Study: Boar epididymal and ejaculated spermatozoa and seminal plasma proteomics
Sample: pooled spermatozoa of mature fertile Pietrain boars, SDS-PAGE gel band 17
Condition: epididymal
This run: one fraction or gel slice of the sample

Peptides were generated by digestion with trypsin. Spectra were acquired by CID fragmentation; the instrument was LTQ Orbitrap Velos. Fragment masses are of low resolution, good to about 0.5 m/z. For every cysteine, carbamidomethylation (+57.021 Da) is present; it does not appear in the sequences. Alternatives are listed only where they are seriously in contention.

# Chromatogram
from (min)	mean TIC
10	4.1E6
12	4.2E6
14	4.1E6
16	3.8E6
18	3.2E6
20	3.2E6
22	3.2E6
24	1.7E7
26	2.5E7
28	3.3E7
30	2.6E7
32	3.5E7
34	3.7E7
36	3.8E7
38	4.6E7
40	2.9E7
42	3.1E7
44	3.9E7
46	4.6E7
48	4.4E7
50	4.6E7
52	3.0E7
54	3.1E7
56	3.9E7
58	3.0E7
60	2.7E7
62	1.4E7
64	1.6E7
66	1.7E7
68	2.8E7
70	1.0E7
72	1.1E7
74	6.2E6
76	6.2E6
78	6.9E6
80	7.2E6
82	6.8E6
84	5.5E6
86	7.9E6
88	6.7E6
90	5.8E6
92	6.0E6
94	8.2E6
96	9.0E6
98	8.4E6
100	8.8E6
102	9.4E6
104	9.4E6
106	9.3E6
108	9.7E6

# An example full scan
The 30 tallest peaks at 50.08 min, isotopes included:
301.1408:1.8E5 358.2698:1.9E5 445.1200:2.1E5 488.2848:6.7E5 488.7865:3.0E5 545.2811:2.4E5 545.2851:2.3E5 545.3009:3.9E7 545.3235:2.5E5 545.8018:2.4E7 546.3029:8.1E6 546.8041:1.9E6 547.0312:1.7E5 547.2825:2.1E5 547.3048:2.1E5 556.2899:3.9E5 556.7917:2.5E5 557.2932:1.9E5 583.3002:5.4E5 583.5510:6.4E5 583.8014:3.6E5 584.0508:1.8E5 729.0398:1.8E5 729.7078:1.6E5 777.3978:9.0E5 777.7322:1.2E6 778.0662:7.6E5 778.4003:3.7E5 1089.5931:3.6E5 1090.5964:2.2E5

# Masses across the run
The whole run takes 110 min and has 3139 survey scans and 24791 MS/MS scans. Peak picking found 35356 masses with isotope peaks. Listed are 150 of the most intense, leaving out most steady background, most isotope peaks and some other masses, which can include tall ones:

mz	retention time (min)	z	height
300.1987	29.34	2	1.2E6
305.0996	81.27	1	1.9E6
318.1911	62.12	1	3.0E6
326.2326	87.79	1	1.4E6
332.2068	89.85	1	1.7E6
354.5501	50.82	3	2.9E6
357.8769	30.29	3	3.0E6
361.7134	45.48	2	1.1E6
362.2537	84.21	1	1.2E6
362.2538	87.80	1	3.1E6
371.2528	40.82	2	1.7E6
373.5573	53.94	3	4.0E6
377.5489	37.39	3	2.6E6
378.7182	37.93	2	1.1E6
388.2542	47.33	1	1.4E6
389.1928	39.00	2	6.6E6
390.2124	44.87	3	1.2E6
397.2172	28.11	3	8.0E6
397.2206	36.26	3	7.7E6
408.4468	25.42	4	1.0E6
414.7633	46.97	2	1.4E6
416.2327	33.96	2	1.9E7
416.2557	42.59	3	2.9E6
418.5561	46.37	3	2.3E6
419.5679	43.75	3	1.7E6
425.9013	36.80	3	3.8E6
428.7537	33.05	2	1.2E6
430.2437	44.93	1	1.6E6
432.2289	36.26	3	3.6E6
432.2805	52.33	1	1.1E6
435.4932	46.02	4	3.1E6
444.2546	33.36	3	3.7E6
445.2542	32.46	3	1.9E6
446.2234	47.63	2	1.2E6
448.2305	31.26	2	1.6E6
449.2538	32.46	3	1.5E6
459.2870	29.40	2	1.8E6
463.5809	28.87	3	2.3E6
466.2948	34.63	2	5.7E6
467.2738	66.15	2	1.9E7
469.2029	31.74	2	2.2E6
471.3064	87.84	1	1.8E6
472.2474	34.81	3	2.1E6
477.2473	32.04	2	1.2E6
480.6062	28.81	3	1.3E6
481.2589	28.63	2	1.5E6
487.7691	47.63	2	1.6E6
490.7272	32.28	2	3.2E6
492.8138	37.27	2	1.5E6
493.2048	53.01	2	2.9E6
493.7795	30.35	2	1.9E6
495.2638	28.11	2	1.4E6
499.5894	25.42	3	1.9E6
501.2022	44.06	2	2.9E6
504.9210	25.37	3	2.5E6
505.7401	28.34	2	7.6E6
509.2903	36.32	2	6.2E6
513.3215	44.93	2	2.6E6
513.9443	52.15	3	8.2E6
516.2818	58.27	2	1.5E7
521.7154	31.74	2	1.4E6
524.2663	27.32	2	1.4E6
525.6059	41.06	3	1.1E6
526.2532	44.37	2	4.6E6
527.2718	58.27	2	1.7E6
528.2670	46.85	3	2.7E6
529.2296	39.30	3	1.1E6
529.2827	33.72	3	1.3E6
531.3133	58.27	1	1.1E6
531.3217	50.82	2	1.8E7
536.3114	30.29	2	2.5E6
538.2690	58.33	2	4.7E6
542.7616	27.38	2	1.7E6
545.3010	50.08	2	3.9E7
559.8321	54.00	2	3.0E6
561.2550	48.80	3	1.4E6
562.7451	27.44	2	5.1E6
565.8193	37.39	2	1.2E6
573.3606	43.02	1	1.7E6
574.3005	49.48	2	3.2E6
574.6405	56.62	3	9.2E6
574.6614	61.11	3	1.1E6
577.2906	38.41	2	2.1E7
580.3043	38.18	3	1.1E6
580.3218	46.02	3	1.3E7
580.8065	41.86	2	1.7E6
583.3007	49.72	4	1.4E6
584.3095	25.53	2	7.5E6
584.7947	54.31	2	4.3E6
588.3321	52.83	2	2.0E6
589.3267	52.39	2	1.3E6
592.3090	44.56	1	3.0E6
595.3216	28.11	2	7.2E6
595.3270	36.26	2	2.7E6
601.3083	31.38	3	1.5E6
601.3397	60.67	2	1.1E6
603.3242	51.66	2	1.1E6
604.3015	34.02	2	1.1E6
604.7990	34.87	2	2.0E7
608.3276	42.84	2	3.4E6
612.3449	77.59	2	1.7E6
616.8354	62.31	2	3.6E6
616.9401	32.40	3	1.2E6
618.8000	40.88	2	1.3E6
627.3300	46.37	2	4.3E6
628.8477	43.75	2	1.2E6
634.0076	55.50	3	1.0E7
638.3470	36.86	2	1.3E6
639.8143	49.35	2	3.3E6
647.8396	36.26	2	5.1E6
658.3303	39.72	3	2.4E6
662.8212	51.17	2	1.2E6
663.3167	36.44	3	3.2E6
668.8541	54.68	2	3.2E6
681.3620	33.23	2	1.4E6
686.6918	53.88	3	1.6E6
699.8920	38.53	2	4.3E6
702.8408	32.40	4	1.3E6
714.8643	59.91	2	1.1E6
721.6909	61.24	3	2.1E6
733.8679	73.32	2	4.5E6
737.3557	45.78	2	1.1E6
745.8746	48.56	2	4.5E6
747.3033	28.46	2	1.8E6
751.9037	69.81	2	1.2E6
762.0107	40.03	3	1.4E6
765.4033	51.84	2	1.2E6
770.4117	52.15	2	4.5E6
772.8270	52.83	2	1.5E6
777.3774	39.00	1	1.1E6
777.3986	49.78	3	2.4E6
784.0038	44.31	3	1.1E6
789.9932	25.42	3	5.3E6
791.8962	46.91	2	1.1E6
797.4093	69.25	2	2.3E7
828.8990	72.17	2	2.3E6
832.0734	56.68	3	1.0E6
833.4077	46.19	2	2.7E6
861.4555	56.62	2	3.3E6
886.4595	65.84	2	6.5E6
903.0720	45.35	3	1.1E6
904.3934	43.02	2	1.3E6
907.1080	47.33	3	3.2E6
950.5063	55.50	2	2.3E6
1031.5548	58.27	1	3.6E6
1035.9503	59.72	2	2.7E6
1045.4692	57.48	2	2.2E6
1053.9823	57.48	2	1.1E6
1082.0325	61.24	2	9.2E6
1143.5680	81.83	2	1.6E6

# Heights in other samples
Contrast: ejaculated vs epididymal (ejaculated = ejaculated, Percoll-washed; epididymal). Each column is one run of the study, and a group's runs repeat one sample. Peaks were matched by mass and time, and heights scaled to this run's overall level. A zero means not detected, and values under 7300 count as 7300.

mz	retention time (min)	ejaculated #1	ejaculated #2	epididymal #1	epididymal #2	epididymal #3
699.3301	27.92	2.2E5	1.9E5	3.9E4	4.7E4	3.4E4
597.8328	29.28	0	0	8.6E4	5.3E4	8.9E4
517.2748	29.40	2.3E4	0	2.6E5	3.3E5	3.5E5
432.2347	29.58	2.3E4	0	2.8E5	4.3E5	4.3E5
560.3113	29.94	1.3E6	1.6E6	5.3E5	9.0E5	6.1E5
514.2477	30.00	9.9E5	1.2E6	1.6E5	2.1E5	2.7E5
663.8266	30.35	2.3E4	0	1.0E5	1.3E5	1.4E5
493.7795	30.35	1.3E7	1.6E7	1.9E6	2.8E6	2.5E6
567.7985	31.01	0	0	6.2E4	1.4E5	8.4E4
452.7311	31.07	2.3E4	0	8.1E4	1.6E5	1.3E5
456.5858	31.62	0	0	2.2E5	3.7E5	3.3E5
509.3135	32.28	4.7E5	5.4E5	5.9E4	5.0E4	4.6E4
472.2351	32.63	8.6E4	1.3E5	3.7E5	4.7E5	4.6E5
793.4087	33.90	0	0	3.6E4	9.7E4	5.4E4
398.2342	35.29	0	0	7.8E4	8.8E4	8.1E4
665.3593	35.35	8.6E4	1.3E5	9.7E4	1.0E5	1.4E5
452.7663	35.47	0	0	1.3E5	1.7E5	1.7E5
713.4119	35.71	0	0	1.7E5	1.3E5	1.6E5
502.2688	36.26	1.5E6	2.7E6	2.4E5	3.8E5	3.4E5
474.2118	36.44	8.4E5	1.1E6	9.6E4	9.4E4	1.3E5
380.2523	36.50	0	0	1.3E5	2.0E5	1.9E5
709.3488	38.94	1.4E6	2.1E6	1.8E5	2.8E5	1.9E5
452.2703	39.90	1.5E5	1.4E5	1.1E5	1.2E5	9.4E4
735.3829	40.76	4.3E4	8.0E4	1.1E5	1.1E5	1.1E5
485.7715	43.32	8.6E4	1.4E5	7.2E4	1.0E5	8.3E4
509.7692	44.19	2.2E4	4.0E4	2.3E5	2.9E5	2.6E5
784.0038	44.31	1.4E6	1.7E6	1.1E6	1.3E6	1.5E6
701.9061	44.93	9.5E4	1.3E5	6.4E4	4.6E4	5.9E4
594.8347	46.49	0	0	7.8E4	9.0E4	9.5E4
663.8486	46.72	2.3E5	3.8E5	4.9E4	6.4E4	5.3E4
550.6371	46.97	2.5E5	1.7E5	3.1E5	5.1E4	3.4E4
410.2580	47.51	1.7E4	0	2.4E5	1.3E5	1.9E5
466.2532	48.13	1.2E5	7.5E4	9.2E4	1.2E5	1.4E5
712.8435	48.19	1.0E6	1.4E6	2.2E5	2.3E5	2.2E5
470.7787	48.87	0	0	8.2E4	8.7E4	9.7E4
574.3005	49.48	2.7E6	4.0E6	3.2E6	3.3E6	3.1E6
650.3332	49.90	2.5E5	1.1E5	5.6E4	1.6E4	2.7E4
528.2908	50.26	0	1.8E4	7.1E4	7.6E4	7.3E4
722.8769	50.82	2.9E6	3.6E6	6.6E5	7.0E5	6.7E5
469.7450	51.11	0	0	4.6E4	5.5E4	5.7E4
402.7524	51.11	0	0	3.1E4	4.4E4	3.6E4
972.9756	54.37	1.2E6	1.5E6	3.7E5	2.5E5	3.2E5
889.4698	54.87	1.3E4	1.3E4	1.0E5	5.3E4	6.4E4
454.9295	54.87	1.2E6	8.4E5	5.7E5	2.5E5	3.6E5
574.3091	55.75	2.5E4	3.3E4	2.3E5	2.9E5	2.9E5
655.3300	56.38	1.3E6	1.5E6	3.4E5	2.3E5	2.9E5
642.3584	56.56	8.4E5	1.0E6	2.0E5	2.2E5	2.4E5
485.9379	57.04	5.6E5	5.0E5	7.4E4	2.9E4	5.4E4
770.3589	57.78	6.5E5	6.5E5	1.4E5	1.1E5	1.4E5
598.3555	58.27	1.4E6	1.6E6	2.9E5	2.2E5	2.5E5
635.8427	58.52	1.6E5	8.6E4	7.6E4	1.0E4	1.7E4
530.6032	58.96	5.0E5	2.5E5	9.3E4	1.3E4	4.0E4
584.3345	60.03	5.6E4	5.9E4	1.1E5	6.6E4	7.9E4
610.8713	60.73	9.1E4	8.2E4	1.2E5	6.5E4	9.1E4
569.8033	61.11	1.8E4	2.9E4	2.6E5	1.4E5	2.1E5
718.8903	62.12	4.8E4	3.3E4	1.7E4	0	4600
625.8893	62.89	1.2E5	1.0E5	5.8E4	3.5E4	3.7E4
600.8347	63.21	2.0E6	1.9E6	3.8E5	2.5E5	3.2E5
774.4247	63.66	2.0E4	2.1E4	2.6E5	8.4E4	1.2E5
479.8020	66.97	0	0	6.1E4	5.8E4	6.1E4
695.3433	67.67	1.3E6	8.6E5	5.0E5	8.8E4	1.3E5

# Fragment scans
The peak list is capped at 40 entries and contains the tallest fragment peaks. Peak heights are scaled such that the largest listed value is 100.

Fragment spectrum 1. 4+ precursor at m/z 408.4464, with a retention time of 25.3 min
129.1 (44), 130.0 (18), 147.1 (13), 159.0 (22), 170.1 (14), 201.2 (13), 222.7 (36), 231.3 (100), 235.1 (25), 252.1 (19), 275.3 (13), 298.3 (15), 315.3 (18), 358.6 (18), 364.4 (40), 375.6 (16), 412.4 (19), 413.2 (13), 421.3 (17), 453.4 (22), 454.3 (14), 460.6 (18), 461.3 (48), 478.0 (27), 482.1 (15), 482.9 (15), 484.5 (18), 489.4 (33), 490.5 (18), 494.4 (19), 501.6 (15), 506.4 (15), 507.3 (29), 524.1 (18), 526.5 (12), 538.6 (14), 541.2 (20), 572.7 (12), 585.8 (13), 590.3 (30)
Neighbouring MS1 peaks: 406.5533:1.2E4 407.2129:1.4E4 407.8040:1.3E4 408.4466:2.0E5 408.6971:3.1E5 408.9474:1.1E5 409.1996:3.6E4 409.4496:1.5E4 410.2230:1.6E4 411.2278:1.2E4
Putative IDs:
  NHCEGKDLSEWKK (secure)
Peak assignments: 129.1 is y1-H2O; 147.1 is y1; 159.0 is imm(W); 231.3 is y3 2+; 235.1 is b2-NH3; 252.1 is b2; 275.3 is y2; 421.3 is b7 2+; 453.4 is y7 2+; 461.3 is y3; 478.0 is b8 2+; 541.2 is b4; 585.8 is b10 2+; 590.3 is y4

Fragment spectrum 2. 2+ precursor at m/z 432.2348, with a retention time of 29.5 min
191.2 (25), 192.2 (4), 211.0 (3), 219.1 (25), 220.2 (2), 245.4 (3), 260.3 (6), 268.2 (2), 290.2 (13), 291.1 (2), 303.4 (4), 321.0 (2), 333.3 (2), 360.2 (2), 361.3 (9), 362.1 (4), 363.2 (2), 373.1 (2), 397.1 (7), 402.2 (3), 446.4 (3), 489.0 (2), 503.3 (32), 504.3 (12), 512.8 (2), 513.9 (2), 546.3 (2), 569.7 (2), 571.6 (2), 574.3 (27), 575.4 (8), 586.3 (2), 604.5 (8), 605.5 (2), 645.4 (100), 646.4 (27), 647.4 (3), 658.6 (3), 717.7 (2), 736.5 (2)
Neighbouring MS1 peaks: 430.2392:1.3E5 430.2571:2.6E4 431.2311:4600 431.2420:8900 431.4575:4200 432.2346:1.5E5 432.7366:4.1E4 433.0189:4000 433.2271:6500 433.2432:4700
Putative IDs:
  AFAAGADIK (secure)
Peak assignments: 191.2 is a2; 219.1 is b2; 260.3 is y2; 290.2 is b3; 361.3 is b4; 446.4 is y4; 503.3 is y5; 504.3 is y5 iso1; 574.3 is y6; 575.4 is y6 iso1; 586.3 is b7-H2O; 604.5 is b7; 605.5 is b7 iso1; 645.4 is y7; 646.4 is y7 iso1

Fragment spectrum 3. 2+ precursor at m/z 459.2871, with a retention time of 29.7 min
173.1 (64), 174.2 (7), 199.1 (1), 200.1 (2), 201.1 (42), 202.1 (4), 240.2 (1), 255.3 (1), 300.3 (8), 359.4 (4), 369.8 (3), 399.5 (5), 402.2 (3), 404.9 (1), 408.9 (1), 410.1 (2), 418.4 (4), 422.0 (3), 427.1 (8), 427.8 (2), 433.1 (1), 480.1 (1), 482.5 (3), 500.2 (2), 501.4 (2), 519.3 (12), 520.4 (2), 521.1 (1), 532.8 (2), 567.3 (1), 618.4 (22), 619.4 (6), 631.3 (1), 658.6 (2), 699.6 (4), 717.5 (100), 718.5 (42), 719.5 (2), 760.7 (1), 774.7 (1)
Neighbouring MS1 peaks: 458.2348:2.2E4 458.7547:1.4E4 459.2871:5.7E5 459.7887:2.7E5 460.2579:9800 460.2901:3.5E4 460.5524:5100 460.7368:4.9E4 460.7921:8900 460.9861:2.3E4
Putative IDs:
  TVVVTGTIK (secure)
Peak assignments: 173.1 is a2; 201.1 is b2; 300.3 is b3; 359.4 is y7 2+; 399.5 is b4; 418.4 is y4; 482.5 is b5-H2O; 501.4 is y5-H2O; 519.3 is y5; 520.4 is y5 iso1; 618.4 is y6; 619.4 is y6 iso1; 699.6 is y7-H2O; 717.5 is y7; 718.5 is y7 iso1

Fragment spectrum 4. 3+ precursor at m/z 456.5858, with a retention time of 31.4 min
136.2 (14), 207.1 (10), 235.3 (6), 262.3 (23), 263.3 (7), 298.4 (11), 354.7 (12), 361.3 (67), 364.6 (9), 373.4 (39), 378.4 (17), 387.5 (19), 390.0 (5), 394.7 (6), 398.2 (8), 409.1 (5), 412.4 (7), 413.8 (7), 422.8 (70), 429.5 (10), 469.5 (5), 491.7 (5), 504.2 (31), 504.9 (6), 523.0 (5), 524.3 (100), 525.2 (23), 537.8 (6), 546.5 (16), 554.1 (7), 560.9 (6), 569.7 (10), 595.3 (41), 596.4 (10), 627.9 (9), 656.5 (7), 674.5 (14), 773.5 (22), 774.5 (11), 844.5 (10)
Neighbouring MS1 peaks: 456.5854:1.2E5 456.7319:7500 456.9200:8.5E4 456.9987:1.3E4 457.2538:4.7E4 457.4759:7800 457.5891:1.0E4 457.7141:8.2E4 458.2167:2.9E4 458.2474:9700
Putative IDs:
  LYRPGSVAYVSR (secure)
Peak assignments: 136.2 is imm(Y); 262.3 is y2; 298.4 is y5 2+; 361.3 is y3; 364.6 is y10 3+; 378.4 is b7-H2O 2+; 387.5 is b7 2+; 413.8 is b8-H2O 2+; 422.8 is b8 2+; 504.2 is b9 2+; 524.3 is y4; 525.2 is y4 iso1; 546.5 is y10 2+; 554.1 is b10 2+; 595.3 is y5; 596.4 is y5 iso1; 627.9 is y11 2+; 656.5 is b6-H2O; 674.5 is b6; 773.5 is b7; 774.5 is b7 iso1; 844.5 is b8

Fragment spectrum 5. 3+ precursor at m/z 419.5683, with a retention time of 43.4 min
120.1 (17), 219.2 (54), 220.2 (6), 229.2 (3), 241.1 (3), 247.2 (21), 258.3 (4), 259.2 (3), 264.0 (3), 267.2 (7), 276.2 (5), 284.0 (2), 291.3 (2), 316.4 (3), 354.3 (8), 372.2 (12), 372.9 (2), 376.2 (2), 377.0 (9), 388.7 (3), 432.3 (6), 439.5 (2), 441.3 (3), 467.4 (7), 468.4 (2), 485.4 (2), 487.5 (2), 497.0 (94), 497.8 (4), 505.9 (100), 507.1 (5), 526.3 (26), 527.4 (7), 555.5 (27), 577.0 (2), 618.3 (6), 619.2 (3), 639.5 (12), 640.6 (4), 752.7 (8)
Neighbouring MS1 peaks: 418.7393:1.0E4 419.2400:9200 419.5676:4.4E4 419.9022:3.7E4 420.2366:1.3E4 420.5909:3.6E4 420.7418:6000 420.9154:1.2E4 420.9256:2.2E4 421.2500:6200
Putative IDs:
  FVEEIIIHEK (secure)
Peak assignments: 120.1 is imm(F); 219.2 is a2; 229.2 is b2-H2O; 247.2 is b2; 276.2 is y2; 376.2 is b3; 377.0 is y6 2+; 441.3 is y7 2+; 497.0 is y8-H2O 2+; 505.9 is y8 2+; 526.3 is y4; 527.4 is y4 iso1; 555.5 is y9 2+; 618.3 is b5; 619.2 is b5 iso1; 639.5 is y5; 640.6 is y5 iso1; 752.7 is y6

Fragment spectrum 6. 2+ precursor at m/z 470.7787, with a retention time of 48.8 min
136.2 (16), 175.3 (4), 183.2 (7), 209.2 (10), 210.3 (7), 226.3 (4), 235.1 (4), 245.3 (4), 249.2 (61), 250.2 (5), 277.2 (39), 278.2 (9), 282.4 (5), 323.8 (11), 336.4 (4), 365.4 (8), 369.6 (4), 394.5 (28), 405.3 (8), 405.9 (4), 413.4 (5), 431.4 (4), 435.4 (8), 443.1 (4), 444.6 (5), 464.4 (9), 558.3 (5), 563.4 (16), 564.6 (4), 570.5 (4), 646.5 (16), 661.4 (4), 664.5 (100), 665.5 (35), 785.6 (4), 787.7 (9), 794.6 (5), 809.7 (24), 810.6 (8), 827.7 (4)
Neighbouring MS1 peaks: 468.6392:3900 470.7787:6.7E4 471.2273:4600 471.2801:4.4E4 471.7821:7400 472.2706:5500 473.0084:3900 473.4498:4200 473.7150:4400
Putative IDs:
  LYTVVFAK (secure)
Peak assignments: 136.2 is imm(Y); 249.2 is a2; 277.2 is b2; 282.4 is y5 2+; 323.8 is y6-H2O 2+; 365.4 is y3; 405.3 is y7-H2O 2+; 464.4 is y4; 563.4 is y5; 564.6 is y5 iso1; 646.5 is y6-H2O; 664.5 is y6; 665.5 is y6 iso1; 794.6 is b7; 827.7 is y7

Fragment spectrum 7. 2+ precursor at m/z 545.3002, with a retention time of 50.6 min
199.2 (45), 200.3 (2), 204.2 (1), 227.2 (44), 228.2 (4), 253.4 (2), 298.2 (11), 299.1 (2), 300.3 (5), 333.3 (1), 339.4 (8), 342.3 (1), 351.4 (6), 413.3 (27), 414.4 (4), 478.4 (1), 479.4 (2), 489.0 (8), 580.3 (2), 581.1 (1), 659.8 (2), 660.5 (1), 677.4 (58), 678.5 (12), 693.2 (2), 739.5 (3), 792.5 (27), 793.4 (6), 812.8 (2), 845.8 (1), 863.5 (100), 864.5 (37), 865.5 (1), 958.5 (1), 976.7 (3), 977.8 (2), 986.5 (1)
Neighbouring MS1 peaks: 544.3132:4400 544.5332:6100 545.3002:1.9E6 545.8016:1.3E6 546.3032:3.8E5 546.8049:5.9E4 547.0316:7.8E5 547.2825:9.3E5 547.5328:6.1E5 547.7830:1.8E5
Putative IDs:
  LLADPTGAFGK (secure)
Peak assignments: 199.2 is a2; 204.2 is y2; 227.2 is b2; 298.2 is b3; 339.4 is y7 2+; 351.4 is y3; 413.3 is b4; 414.4 is b4 iso1; 479.4 is y5; 489.0 is y10 2+; 580.3 is y6; 677.4 is y7; 678.5 is y7 iso1; 739.5 is b8; 792.5 is y8; 793.4 is y8 iso1; 863.5 is y9; 864.5 is y9 iso1; 976.7 is y10; 977.8 is y10 iso1

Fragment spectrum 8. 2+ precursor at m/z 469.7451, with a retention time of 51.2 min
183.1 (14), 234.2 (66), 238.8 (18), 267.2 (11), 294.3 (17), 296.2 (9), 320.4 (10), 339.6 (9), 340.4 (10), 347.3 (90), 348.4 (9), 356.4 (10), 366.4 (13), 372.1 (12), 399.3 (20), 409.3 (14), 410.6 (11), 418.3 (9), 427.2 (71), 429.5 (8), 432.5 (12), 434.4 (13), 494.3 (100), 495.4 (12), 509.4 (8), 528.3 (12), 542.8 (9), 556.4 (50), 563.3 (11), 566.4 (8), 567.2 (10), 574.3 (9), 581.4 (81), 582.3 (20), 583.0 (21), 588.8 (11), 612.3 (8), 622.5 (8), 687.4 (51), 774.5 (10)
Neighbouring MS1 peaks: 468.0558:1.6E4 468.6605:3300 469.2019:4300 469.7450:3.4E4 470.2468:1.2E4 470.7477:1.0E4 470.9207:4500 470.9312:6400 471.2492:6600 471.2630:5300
Putative IDs:
  EDLSFLSK (secure)
Peak assignments: 234.2 is y2; 347.3 is y3; 427.2 is b4-H2O; 494.3 is y4; 495.4 is y4 iso1; 563.3 is y5-H2O; 574.3 is b5-H2O; 581.4 is y5; 582.3 is y5 iso1; 687.4 is b6-H2O; 774.5 is b7-H2O

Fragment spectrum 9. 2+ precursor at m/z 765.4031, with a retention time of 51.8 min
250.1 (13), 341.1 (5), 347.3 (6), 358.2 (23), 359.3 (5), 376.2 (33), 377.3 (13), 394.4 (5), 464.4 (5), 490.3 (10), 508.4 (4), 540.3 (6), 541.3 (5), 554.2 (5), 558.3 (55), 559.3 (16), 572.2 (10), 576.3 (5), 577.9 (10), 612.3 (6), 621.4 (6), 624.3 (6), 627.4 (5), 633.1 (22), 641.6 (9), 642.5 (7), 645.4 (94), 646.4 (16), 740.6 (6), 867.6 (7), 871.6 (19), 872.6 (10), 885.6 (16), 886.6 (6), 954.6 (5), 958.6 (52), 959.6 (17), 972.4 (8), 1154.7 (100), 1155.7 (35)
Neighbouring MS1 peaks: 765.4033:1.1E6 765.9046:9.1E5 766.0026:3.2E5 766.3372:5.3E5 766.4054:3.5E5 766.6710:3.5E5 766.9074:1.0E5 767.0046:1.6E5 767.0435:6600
Putative IDs:
  CSQPVSILSPNSLK (secure)
Peak assignments: 347.3 is y3; 358.2 is b3-H2O; 376.2 is b3; 540.3 is y5-H2O; 554.2 is b5-H2O; 558.3 is y5; 559.3 is y5 iso1; 572.2 is b5; 577.9 is y11 2+; 627.4 is y6-H2O; 633.1 is y12-H2O 2+; 645.4 is y6; 646.4 is y6 iso1; 740.6 is y7-H2O; 867.6 is b8-H2O; 871.6 is y8; 872.6 is y8 iso1; 885.6 is b8; 886.6 is b8 iso1; 954.6 is b9-H2O; 958.6 is y9; 959.6 is y9 iso1; 972.4 is b9; 1154.7 is y11; 1155.7 is y11 iso1

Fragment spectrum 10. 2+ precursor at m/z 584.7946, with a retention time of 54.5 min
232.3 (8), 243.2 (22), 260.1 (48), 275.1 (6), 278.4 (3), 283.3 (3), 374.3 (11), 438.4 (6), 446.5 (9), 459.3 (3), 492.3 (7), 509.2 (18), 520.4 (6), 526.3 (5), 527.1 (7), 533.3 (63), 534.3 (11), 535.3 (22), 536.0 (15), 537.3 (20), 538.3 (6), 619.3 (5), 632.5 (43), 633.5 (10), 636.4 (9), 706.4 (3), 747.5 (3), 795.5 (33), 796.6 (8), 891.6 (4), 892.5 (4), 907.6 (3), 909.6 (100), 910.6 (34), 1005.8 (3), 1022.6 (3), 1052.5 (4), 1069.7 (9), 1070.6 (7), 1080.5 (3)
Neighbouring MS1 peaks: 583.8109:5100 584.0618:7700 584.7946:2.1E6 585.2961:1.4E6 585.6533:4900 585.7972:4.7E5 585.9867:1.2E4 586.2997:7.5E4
Putative IDs:
  VCNYVSWIK (secure)
Peak assignments: 232.3 is a2; 243.2 is y2-NH3 or b2-NH3; 260.1 is b2 or y2; 374.3 is b3; 446.5 is y3; 509.2 is a4; 520.4 is b4-NH3; 533.3 is y4; 534.3 is y4 iso1; 535.3 is y8 2+; 537.3 is b4; 538.3 is b4 iso1; 619.3 is b5-NH3; 632.5 is y5; 633.5 is y5 iso1; 636.4 is b5; 706.4 is b6-NH3; 795.5 is y6; 796.6 is y6 iso1; 909.6 is y7; 910.6 is y7 iso1; 1022.6 is b8; 1052.5 is y8-NH3; 1069.7 is y8; 1070.6 is y8 iso1

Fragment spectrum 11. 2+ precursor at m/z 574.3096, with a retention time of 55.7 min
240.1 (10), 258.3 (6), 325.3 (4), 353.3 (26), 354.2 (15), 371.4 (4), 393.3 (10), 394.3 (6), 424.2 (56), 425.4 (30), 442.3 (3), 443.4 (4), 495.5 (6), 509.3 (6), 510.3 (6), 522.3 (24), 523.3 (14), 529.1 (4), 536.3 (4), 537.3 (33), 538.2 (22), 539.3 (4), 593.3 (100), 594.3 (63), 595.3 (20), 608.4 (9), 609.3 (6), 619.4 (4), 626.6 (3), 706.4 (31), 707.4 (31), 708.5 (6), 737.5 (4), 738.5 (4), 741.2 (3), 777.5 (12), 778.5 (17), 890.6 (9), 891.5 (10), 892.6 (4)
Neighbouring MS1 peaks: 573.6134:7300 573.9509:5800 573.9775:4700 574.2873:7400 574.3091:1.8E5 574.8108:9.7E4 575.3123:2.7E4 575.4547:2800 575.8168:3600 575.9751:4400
Putative IDs:
  EQLAIAEFAR (secure)
Peak assignments: 240.1 is b2-H2O; 258.3 is b2; 353.3 is b3-H2O; 371.4 is b3; 393.3 is y3; 424.2 is b4-H2O; 442.3 is b4; 522.3 is y4; 537.3 is b5-H2O; 593.3 is y5; 608.4 is b6-H2O; 706.4 is y6; 737.5 is b7-H2O; 738.5 is b7-NH3; 777.5 is y7; 890.6 is y8

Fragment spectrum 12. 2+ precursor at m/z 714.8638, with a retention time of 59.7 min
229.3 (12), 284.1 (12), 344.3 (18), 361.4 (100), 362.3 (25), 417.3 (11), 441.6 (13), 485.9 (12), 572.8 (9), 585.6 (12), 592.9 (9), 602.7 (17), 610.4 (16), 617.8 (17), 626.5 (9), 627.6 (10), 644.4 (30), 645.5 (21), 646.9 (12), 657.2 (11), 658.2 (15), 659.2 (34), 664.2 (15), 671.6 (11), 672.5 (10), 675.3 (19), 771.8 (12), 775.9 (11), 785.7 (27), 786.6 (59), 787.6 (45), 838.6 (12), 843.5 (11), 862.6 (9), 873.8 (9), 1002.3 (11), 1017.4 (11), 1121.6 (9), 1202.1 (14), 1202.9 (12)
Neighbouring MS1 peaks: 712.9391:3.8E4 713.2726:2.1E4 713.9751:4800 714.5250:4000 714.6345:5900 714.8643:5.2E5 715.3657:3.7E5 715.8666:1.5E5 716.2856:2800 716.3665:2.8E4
Putative IDs:
  QVTESVPDSGTVLP (probable)
Peak assignments: 229.3 is y2; 626.5 is b6-H2O; 627.6 is b6-NH3; 644.4 is b6; 785.7 is y8; 838.6 is b8-H2O

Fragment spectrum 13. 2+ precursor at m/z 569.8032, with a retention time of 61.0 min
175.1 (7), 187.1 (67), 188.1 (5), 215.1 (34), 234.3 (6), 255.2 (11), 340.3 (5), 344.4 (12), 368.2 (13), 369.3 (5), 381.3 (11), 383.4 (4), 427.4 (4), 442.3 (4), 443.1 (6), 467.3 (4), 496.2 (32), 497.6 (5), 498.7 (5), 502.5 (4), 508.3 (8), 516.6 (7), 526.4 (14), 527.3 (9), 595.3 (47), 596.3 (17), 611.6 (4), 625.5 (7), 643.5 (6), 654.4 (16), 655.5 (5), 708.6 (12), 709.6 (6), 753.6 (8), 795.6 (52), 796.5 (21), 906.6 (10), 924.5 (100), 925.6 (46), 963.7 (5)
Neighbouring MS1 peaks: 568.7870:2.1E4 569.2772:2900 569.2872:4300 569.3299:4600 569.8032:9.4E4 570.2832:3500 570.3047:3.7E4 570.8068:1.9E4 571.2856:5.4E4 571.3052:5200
Putative IDs:
  TLESLVDFSK (secure)
Peak assignments: 187.1 is a2; 215.1 is b2; 234.3 is y2; 344.4 is b3; 381.3 is y3; 496.2 is y4; 526.4 is b5-H2O; 595.3 is y5; 596.3 is y5 iso1; 625.5 is b6-H2O; 643.5 is b6; 708.6 is y6; 709.6 is y6 iso1; 795.6 is y7; 796.5 is y7 iso1; 906.6 is y8-H2O; 924.5 is y8; 925.6 is y8 iso1

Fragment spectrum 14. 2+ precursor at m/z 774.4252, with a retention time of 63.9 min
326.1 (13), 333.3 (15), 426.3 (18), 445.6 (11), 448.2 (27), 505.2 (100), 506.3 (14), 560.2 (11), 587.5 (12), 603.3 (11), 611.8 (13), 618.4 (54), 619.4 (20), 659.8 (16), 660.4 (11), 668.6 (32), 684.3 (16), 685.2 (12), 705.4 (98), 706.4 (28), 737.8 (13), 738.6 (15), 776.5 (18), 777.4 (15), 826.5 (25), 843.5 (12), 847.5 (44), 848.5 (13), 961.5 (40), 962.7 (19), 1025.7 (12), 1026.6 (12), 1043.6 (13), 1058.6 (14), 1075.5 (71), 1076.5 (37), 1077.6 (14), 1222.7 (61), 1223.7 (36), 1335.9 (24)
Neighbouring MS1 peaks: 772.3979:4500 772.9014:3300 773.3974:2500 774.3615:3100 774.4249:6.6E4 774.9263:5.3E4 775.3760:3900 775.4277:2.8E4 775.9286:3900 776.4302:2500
Putative IDs:
  VLLFNNAASLGDVSK (secure)
Peak assignments: 333.3 is y3; 448.2 is y4; 505.2 is y5; 506.3 is y5 iso1; 587.5 is b5; 611.8 is y12 2+; 618.4 is y6; 619.4 is y6 iso1; 668.6 is y13 2+; 684.3 is b6-NH3; 705.4 is y7; 706.4 is y7 iso1; 776.5 is y8; 826.5 is b8-NH3; 843.5 is b8; 847.5 is y9; 848.5 is y9 iso1; 961.5 is y10; 962.7 is y10 iso1; 1025.7 is b10-H2O; 1026.6 is b10-NH3; 1043.6 is b10; 1058.6 is y11-NH3; 1075.5 is y11; 1076.5 is y11 iso1; 1222.7 is y12; 1223.7 is y12 iso1; 1335.9 is y13

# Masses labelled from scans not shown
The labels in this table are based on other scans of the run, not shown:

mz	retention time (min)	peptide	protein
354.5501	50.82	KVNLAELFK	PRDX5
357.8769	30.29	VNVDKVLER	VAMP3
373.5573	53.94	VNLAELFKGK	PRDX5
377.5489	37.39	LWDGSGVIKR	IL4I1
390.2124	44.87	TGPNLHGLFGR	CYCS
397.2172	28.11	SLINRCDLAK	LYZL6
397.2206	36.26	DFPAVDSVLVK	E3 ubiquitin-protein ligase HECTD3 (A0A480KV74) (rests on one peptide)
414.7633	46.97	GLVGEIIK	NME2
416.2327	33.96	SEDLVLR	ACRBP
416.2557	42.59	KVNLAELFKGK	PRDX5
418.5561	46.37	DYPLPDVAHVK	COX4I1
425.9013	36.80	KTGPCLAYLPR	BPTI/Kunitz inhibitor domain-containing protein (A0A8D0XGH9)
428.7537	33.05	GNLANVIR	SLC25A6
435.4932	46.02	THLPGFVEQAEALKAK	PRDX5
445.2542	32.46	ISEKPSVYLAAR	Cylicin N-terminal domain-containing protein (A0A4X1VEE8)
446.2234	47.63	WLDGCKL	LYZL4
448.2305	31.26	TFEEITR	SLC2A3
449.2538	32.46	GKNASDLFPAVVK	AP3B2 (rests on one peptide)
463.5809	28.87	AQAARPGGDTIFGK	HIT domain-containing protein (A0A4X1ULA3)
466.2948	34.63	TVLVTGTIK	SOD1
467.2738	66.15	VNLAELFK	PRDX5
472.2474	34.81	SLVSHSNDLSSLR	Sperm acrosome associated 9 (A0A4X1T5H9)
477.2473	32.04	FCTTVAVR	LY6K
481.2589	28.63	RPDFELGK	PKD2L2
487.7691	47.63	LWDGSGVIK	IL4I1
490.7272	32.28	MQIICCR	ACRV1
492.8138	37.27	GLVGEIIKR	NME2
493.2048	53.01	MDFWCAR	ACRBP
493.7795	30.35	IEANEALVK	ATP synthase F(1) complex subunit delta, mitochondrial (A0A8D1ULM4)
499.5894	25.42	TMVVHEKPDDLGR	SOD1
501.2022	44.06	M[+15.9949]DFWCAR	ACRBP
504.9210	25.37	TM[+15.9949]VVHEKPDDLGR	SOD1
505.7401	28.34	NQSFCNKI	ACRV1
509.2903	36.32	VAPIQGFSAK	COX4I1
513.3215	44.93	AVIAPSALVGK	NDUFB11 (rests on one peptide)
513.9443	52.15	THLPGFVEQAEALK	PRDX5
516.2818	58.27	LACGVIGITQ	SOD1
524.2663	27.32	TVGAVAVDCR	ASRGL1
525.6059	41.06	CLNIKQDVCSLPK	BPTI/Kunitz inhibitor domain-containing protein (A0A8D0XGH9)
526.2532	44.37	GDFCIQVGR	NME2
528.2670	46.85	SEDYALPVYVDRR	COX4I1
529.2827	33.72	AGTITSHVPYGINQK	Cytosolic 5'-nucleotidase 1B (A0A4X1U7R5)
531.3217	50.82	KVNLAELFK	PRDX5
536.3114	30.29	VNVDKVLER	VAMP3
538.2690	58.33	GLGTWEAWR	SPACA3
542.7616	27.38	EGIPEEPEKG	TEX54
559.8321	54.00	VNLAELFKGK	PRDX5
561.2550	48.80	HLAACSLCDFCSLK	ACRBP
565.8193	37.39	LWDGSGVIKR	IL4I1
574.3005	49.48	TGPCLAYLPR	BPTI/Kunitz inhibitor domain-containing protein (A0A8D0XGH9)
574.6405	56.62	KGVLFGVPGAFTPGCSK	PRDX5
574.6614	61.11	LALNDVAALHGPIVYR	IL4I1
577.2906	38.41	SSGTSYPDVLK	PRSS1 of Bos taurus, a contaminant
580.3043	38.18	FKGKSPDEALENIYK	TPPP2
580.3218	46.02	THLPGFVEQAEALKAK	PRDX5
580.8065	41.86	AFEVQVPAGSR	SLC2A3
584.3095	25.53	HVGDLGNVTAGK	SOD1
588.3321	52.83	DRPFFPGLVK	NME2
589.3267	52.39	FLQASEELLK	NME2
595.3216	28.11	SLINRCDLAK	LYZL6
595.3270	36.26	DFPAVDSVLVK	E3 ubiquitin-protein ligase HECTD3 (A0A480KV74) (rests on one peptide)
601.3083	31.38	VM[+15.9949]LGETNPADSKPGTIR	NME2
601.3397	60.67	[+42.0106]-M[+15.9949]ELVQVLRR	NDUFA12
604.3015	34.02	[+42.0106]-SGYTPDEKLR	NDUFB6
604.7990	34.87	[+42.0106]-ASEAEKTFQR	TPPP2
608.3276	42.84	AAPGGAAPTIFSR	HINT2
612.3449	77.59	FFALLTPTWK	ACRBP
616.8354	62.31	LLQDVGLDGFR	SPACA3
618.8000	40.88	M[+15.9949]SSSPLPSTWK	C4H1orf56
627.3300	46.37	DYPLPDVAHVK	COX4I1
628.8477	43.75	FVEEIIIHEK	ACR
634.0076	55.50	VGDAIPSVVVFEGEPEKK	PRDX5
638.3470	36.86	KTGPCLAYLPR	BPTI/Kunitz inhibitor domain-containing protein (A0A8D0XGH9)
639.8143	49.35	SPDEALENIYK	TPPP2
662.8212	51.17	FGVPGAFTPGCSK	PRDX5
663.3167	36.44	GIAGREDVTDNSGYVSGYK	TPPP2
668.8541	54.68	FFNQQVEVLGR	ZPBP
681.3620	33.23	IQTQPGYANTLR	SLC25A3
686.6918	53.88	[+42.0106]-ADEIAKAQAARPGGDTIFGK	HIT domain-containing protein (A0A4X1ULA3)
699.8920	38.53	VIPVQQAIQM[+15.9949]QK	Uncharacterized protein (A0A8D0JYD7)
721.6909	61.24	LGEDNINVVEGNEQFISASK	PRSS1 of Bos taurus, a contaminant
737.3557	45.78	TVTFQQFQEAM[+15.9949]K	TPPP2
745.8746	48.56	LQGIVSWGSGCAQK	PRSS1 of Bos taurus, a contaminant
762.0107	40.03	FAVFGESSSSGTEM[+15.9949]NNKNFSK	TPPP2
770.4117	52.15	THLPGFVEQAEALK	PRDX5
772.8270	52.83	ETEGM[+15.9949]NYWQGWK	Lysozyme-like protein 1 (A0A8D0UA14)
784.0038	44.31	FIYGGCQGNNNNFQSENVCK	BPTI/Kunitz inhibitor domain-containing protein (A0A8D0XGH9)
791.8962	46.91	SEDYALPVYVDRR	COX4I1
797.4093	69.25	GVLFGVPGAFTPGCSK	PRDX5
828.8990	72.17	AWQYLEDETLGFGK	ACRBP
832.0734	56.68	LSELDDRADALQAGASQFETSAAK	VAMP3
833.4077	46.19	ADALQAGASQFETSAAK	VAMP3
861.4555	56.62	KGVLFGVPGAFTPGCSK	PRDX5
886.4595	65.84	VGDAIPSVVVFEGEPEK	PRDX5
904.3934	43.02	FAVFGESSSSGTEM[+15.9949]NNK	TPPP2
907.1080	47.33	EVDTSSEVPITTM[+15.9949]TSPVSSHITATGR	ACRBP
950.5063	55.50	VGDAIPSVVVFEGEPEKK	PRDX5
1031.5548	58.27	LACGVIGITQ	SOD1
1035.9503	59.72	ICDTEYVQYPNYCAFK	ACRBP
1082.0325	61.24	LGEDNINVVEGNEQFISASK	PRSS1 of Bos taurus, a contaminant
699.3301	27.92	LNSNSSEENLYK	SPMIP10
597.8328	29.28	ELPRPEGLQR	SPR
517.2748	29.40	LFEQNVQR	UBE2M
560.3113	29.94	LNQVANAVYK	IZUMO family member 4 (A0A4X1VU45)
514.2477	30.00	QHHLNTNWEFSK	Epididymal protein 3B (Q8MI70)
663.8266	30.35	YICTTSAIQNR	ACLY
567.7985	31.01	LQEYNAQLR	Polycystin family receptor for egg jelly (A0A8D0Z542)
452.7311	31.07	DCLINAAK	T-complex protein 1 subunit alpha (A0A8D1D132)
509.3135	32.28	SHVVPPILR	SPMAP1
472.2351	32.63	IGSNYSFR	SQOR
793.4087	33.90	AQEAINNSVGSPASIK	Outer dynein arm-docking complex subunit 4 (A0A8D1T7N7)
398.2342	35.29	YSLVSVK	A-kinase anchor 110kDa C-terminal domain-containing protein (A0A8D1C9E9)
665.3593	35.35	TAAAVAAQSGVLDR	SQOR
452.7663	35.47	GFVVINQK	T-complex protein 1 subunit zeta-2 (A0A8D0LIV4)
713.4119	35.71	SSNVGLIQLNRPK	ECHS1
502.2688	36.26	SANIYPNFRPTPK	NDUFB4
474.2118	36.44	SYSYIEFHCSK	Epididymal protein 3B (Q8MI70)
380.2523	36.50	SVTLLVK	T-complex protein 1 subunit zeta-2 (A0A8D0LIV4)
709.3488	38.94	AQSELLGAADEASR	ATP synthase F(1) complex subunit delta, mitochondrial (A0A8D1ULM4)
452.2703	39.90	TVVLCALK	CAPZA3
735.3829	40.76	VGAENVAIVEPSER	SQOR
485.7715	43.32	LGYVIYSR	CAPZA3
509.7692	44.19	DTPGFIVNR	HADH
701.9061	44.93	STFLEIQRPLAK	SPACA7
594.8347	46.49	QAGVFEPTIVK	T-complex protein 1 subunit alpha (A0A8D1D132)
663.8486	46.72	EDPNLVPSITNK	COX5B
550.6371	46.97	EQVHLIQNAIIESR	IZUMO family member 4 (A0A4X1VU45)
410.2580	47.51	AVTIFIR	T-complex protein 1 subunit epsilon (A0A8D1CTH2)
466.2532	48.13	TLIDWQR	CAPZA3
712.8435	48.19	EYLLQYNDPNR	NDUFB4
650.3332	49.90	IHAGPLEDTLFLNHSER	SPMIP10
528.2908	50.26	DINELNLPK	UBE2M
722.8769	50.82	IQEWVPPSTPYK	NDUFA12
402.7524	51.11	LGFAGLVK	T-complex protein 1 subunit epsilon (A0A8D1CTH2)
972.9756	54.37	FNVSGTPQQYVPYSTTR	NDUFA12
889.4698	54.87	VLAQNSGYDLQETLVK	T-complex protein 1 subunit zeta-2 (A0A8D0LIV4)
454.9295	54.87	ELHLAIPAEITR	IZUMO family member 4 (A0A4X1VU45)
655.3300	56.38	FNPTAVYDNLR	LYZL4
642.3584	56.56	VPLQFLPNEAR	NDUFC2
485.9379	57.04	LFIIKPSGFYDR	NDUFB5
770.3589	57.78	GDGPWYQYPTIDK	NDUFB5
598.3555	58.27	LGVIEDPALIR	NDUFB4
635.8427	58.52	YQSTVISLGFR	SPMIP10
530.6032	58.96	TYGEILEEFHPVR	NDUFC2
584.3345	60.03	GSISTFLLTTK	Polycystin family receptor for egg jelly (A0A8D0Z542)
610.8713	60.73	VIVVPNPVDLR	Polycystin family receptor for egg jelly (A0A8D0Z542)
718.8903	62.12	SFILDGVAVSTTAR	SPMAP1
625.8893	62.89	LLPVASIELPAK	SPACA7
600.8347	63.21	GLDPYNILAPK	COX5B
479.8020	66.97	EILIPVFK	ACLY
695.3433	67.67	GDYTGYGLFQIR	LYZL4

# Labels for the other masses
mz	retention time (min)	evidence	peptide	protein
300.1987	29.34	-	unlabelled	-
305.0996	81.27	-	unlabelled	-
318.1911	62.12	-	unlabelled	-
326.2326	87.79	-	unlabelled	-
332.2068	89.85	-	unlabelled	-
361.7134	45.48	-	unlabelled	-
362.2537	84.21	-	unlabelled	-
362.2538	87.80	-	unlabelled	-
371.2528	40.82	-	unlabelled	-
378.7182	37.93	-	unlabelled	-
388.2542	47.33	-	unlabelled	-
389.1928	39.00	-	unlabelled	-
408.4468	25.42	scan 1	NHCEGKDLSEWKK	Lysozyme-like protein 1 (A0A8D0UA14)
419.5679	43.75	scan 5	FVEEIIIHEK	ACR
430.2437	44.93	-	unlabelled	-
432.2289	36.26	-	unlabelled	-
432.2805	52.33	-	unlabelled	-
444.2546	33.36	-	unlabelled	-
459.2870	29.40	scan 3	TVVVTGTIK	a variant or close relative of SOD1
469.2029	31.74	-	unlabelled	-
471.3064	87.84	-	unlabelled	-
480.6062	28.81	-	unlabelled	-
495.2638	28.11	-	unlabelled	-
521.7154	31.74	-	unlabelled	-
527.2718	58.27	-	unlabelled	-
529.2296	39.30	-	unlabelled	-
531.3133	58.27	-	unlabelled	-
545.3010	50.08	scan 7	LLADPTGAFGK	PRDX5
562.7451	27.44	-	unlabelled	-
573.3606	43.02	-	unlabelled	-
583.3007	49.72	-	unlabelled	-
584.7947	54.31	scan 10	VCNYVSWIK	PRSS1 of Bos taurus, a contaminant
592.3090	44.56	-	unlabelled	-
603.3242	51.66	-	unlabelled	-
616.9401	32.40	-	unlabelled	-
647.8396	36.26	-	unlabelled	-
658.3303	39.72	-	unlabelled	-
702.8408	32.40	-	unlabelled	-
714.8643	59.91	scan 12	QVTESVPDSGTVLP	CUTA
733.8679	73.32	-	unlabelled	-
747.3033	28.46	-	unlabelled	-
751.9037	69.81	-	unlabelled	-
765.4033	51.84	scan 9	CSQPVSILSPNSLK	ACRBP
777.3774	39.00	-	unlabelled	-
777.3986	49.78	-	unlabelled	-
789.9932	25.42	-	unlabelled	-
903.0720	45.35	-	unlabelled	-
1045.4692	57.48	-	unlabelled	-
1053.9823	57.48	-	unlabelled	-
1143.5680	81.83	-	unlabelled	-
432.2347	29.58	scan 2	AFAAGADIK	ECHS1
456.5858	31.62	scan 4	LYRPGSVAYVSR	ACLY
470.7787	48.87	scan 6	LYTVVFAK	A-kinase anchor 110kDa C-terminal domain-containing protein (A0A8D1C9E9)
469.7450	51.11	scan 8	EDLSFLSK	Outer dynein arm-docking complex subunit 4 (A0A8D1T7N7)
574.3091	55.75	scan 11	EQLAIAEFAR	T-complex protein 1 subunit alpha (A0A8D1D132)
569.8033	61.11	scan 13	TLESLVDFSK	HADH
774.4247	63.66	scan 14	VLLFNNAASLGDVSK	SPR

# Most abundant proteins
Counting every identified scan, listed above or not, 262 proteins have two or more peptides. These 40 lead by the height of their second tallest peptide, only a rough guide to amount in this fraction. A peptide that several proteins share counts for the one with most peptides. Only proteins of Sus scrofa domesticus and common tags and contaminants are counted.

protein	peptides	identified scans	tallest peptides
Peroxiredoxin-5 (PRDX5, A0A8D1M4N8)	36	747	3.9E7 2.3E7 1.9E7
Serine protease 1 (PRSS1, P00760, Bos taurus), a common contaminant	12	142	2.1E7 9.2E6 4.5E6
Superoxide dismutase [Cu-Zn] (SOD1, P04178)	15	136	1.5E7 7.5E6 5.7E6
Cytochrome c oxidase subunit 4 (COX4I1, A0A5G2QPD2)	18	132	6.2E6 4.3E6 2.7E6
Sperm acrosome membrane-associated protein 3 (SPACA3, A0A8D0NQ40)	12	61	4.7E6 3.6E6 4.8E5
Tubulin polymerization promoting protein family member 2 (TPPP2, A0A8D0QLY7)	20	226	2.0E7 3.3E6 3.2E6
Acrosin-binding protein (ACRBP, Q29016)	43	384	1.9E7 3.2E6 2.9E6
BPTI/Kunitz inhibitor domain-containing protein (A0A8D0XGH9)	11	106	3.8E6 3.2E6 1.1E6
Acrosomal vesicle protein 1 (ACRV1, D3K5J6)	6	35	7.6E6 3.2E6 2.3E5
Vesicle associated membrane protein 3 (VAMP3, A0A287BEC7)	9	141	4.3E6 3.0E6 2.7E6
Nucleoside diphosphate kinase B (NME2, Q2EN76)	16	111	4.6E6 3.0E6 2.0E6
Amine oxidase (IL4I1, A0A8D0TQD1)	24	123	2.6E6 1.6E6 1.1E6
HIT domain-containing protein (A0A4X1ULA3)	4	34	2.3E6 1.6E6 3.4E5
Solute carrier family 2, facilitated glucose transporter member 3 (SLC2A3, O62787)	5	19	1.7E6 1.6E6 1.4E5
Lysozyme-like protein 1 (LOC100517051, A0A8D0UA14)	11	81	1.5E6 1.0E6 8.4E5
Testis expressed 54 (TEX54, A0A8W4FMD0)	8	26	1.7E6 1.0E6 2.8E5
Isoaspartyl peptidase/L-asparaginase (ASRGL1, A0A4X1VGM4)	9	36	1.4E6 9.8E5 8.5E5
Lactadherin (MFGE8, P79385)	15	58	1.0E6 9.4E5 4.4E5
Protein MENT (C4H1orf56, A0A8D0XNL4)	10	63	1.3E6 9.0E5 8.7E5
Zona pellucida-binding protein 1 (ZPBP, Q29108)	10	36	3.2E6 8.4E5 4.6E5
RAB2A, member RAS oncogene family (RAB2A, A0A0B8RSC2)	13	72	1.0E6 8.2E5 7.7E5
cAMP-dependent protein kinase type II-alpha regulatory subunit (PRKAR2A, C1PIG4)	12	46	8.0E5 7.7E5 1.9E5
ATP synthase F(1) complex subunit delta, mitochondrial (A0A8D1ULM4)	4	18	1.9E6 7.4E5 1.8E5
Sperm acrosome associated 9 (A0A4X1T5H9)	7	51	2.1E6 7.3E5 3.9E5
ATP synthase F(1) complex subunit alpha, mitochondrial (ATP5F1A, P80021)	17	44	1.0E6 7.2E5 5.0E5
Acrosin (ACR, P08001)	19	97	1.7E6 7.1E5 2.7E5
Lysozyme like 6 (LYZL6, A0A8D0MBH6)	6	37	8.0E6 7.1E5 4.7E5
ATP synthase subunit beta (ATP5F1B, K7GLT8)	14	80	7.9E5 7.0E5 2.7E5
Cylicin N-terminal domain-containing protein (A0A4X1VEE8)	7	43	1.9E6 6.8E5 2.9E5
Cytosolic 5'-nucleotidase 1B (LOC100516797, A0A4X1U7R5)	8	28	1.3E6 6.8E5 2.4E5
NADH dehydrogenase [ubiquinone] 1 alpha subcomplex subunit 12 (NDUFA12, A0A4X1SJF2)	15	59	1.1E6 6.6E5 5.3E5
Parkinson disease protein 7 homolog (PARK7, Q0R678)	8	23	8.8E5 6.4E5 5.5E5
NADH dehydrogenase [ubiquinone] 1 alpha subcomplex subunit 7 (NDUFA7, A0A8W4F7N8)	6	23	9.6E5 6.3E5 5.9E5
Single-stranded DNA-binding protein, mitochondrial (SSBP1, A0A8D0RKF5)	6	17	7.0E5 6.3E5 4.6E5
Cytochrome c (CYCS, P62895)	13	62	1.2E6 5.8E5 4.2E5
L-lactate dehydrogenase C chain (LDHC, Q9TSX5)	11	32	5.8E5 5.5E5 3.0E5
IZUMO family member 4 (A0A4X1VU45)	9	48	5.7E5 5.3E5 4.8E5
MICOS complex subunit (APOO, A0A8D1MC70)	7	31	9.7E5 5.3E5 4.8E5
ADP/ATP translocase 3 (SLC25A6, Q6QRN9)	11	28	1.2E6 5.2E5 2.2E5
Phosphoglycerate mutase (PGAM2, B5KJG2)	12	47	8.0E5 5.1E5 4.1E5

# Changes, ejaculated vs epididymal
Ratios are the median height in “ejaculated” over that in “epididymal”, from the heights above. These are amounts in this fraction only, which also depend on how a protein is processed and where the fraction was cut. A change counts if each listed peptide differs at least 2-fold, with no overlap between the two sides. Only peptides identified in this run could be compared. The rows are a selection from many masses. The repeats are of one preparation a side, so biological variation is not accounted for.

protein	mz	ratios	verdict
Ribosomal protein L23 (SPMAP1, A0A8D1TVF5)	509.3135, 718.8903	10, over 5.5	up in ejaculated
Epididymal protein 3B (E3, Q8MI70)	514.2477, 474.2118	5.2, 10	up in ejaculated
ATP synthase F(1) complex subunit delta, mitochondrial (A0A8D1ULM4)	493.7795, 709.3488	5.8, 9.2	up in ejaculated
NADH dehydrogenase [ubiquinone] 1 beta subcomplex subunit 5, mitochondrial (NDUFB5, A0A8D0U647)	770.3589, 485.9379	4.6, 9.8	up in ejaculated
NADH dehydrogenase [ubiquinone] 1 subunit C2 (NDUFC2, A0A4X1UCN9)	642.3584, 530.6032	4.2, 9.4	up in ejaculated
Testis expressed 43 (SPMIP10, A0A8D1APA3)	635.8427, 650.3332, 699.3301	7.2, 6.7, 5.3	up in ejaculated
Lysozyme like 4 (LYZL4, A0A8D1GZ77)	695.3433, 655.3300	8.3, 4.8	up in ejaculated
NADH dehydrogenase [ubiquinone] 1 beta subcomplex subunit 4 (NDUFB4, A0A8D1I4J9)	598.3555, 502.2688, 712.8435	6, 6.2, 5.5	up in ejaculated
Cytochrome c oxidase subunit 5B, mitochondrial (COX5B, Q5S3G4)	600.8347, 663.8486	6.1, 5.8	up in ejaculated
NADH dehydrogenase [ubiquinone] 1 alpha subcomplex subunit 12 (NDUFA12, A0A4X1SJF2)	722.8769, 972.9756	4.9, 4.2	up in ejaculated
IZUMO family member 4 (A0A4X1VU45)	454.9295, 560.3113, 550.6371	2.8, 2.4, 4.1	no clear difference
Sperm acrosome associated 7 (SPACA7, A0A287AFA6)	701.9061, 625.8893	1.9, 3	no clear difference
F-actin-capping protein subunit alpha (CAPZA3, A0A8D0M9B4)	452.2703, 466.2532, 485.7715	1.3, 0.81, 1.4	no clear difference
BPTI/Kunitz inhibitor domain-containing protein (A0A8D0XGH9)	574.3005, 784.0038	1, 1.2	no clear difference
Polycystin family receptor for egg jelly (A0A8D0Z542)	610.8713, 584.3345, 567.7985	0.95, 0.73, under 0.087	no clear difference
Sulfide:quinone oxidoreductase, mitochondrial (SQOR, F1SN58)	472.2351, 735.3829, 665.3593	0.23, 0.56, 1.1	no clear difference
Outer dynein arm-docking complex subunit 4 (A0A8D1T7N7)	469.7450, 793.4087	under 0.13, under 0.14	down in ejaculated, where it was not detected
T-complex protein 1 subunit epsilon (A0A8D1CTH2)	410.2580, 402.7524	0.064, under 0.2	down in ejaculated
Sepiapterin reductase (SPR, A0A480ZCU6)	774.4247, 597.8328	0.17, under 0.085	down in ejaculated
ATP-citrate synthase (ACLY, A0A0B8RW53)	456.5858, 663.8266, 479.8020	under 0.022, 0.12, under 0.12	down in ejaculated
Hydroxyacyl-coenzyme A dehydrogenase, mitochondrial (HADH, P00348)	569.8033, 509.7692	0.11, 0.12	down in ejaculated
NEDD8-conjugating enzyme UBC12 (UBE2M, A0A287BNE4)	517.2748, 528.2908	0.046, 0.17	down in ejaculated
T-complex protein 1 subunit alpha (A0A8D1D132)	574.3091, 452.7311, 594.8347	0.1, 0.12, under 0.081	down in ejaculated
A-kinase anchor 110kDa C-terminal domain-containing protein (A0A8D1C9E9)	470.7787, 398.2342	under 0.084, under 0.09	down in ejaculated, where it was not detected
T-complex protein 1 subunit zeta-2 (A0A8D0LIV4)	380.2523, 452.7663, 889.4698	under 0.038, under 0.043, 0.2	down in ejaculated
Enoyl-CoA hydratase, mitochondrial (ECHS1, A0A287AA21)	432.2347, 713.4119	0.035, under 0.046	down in ejaculated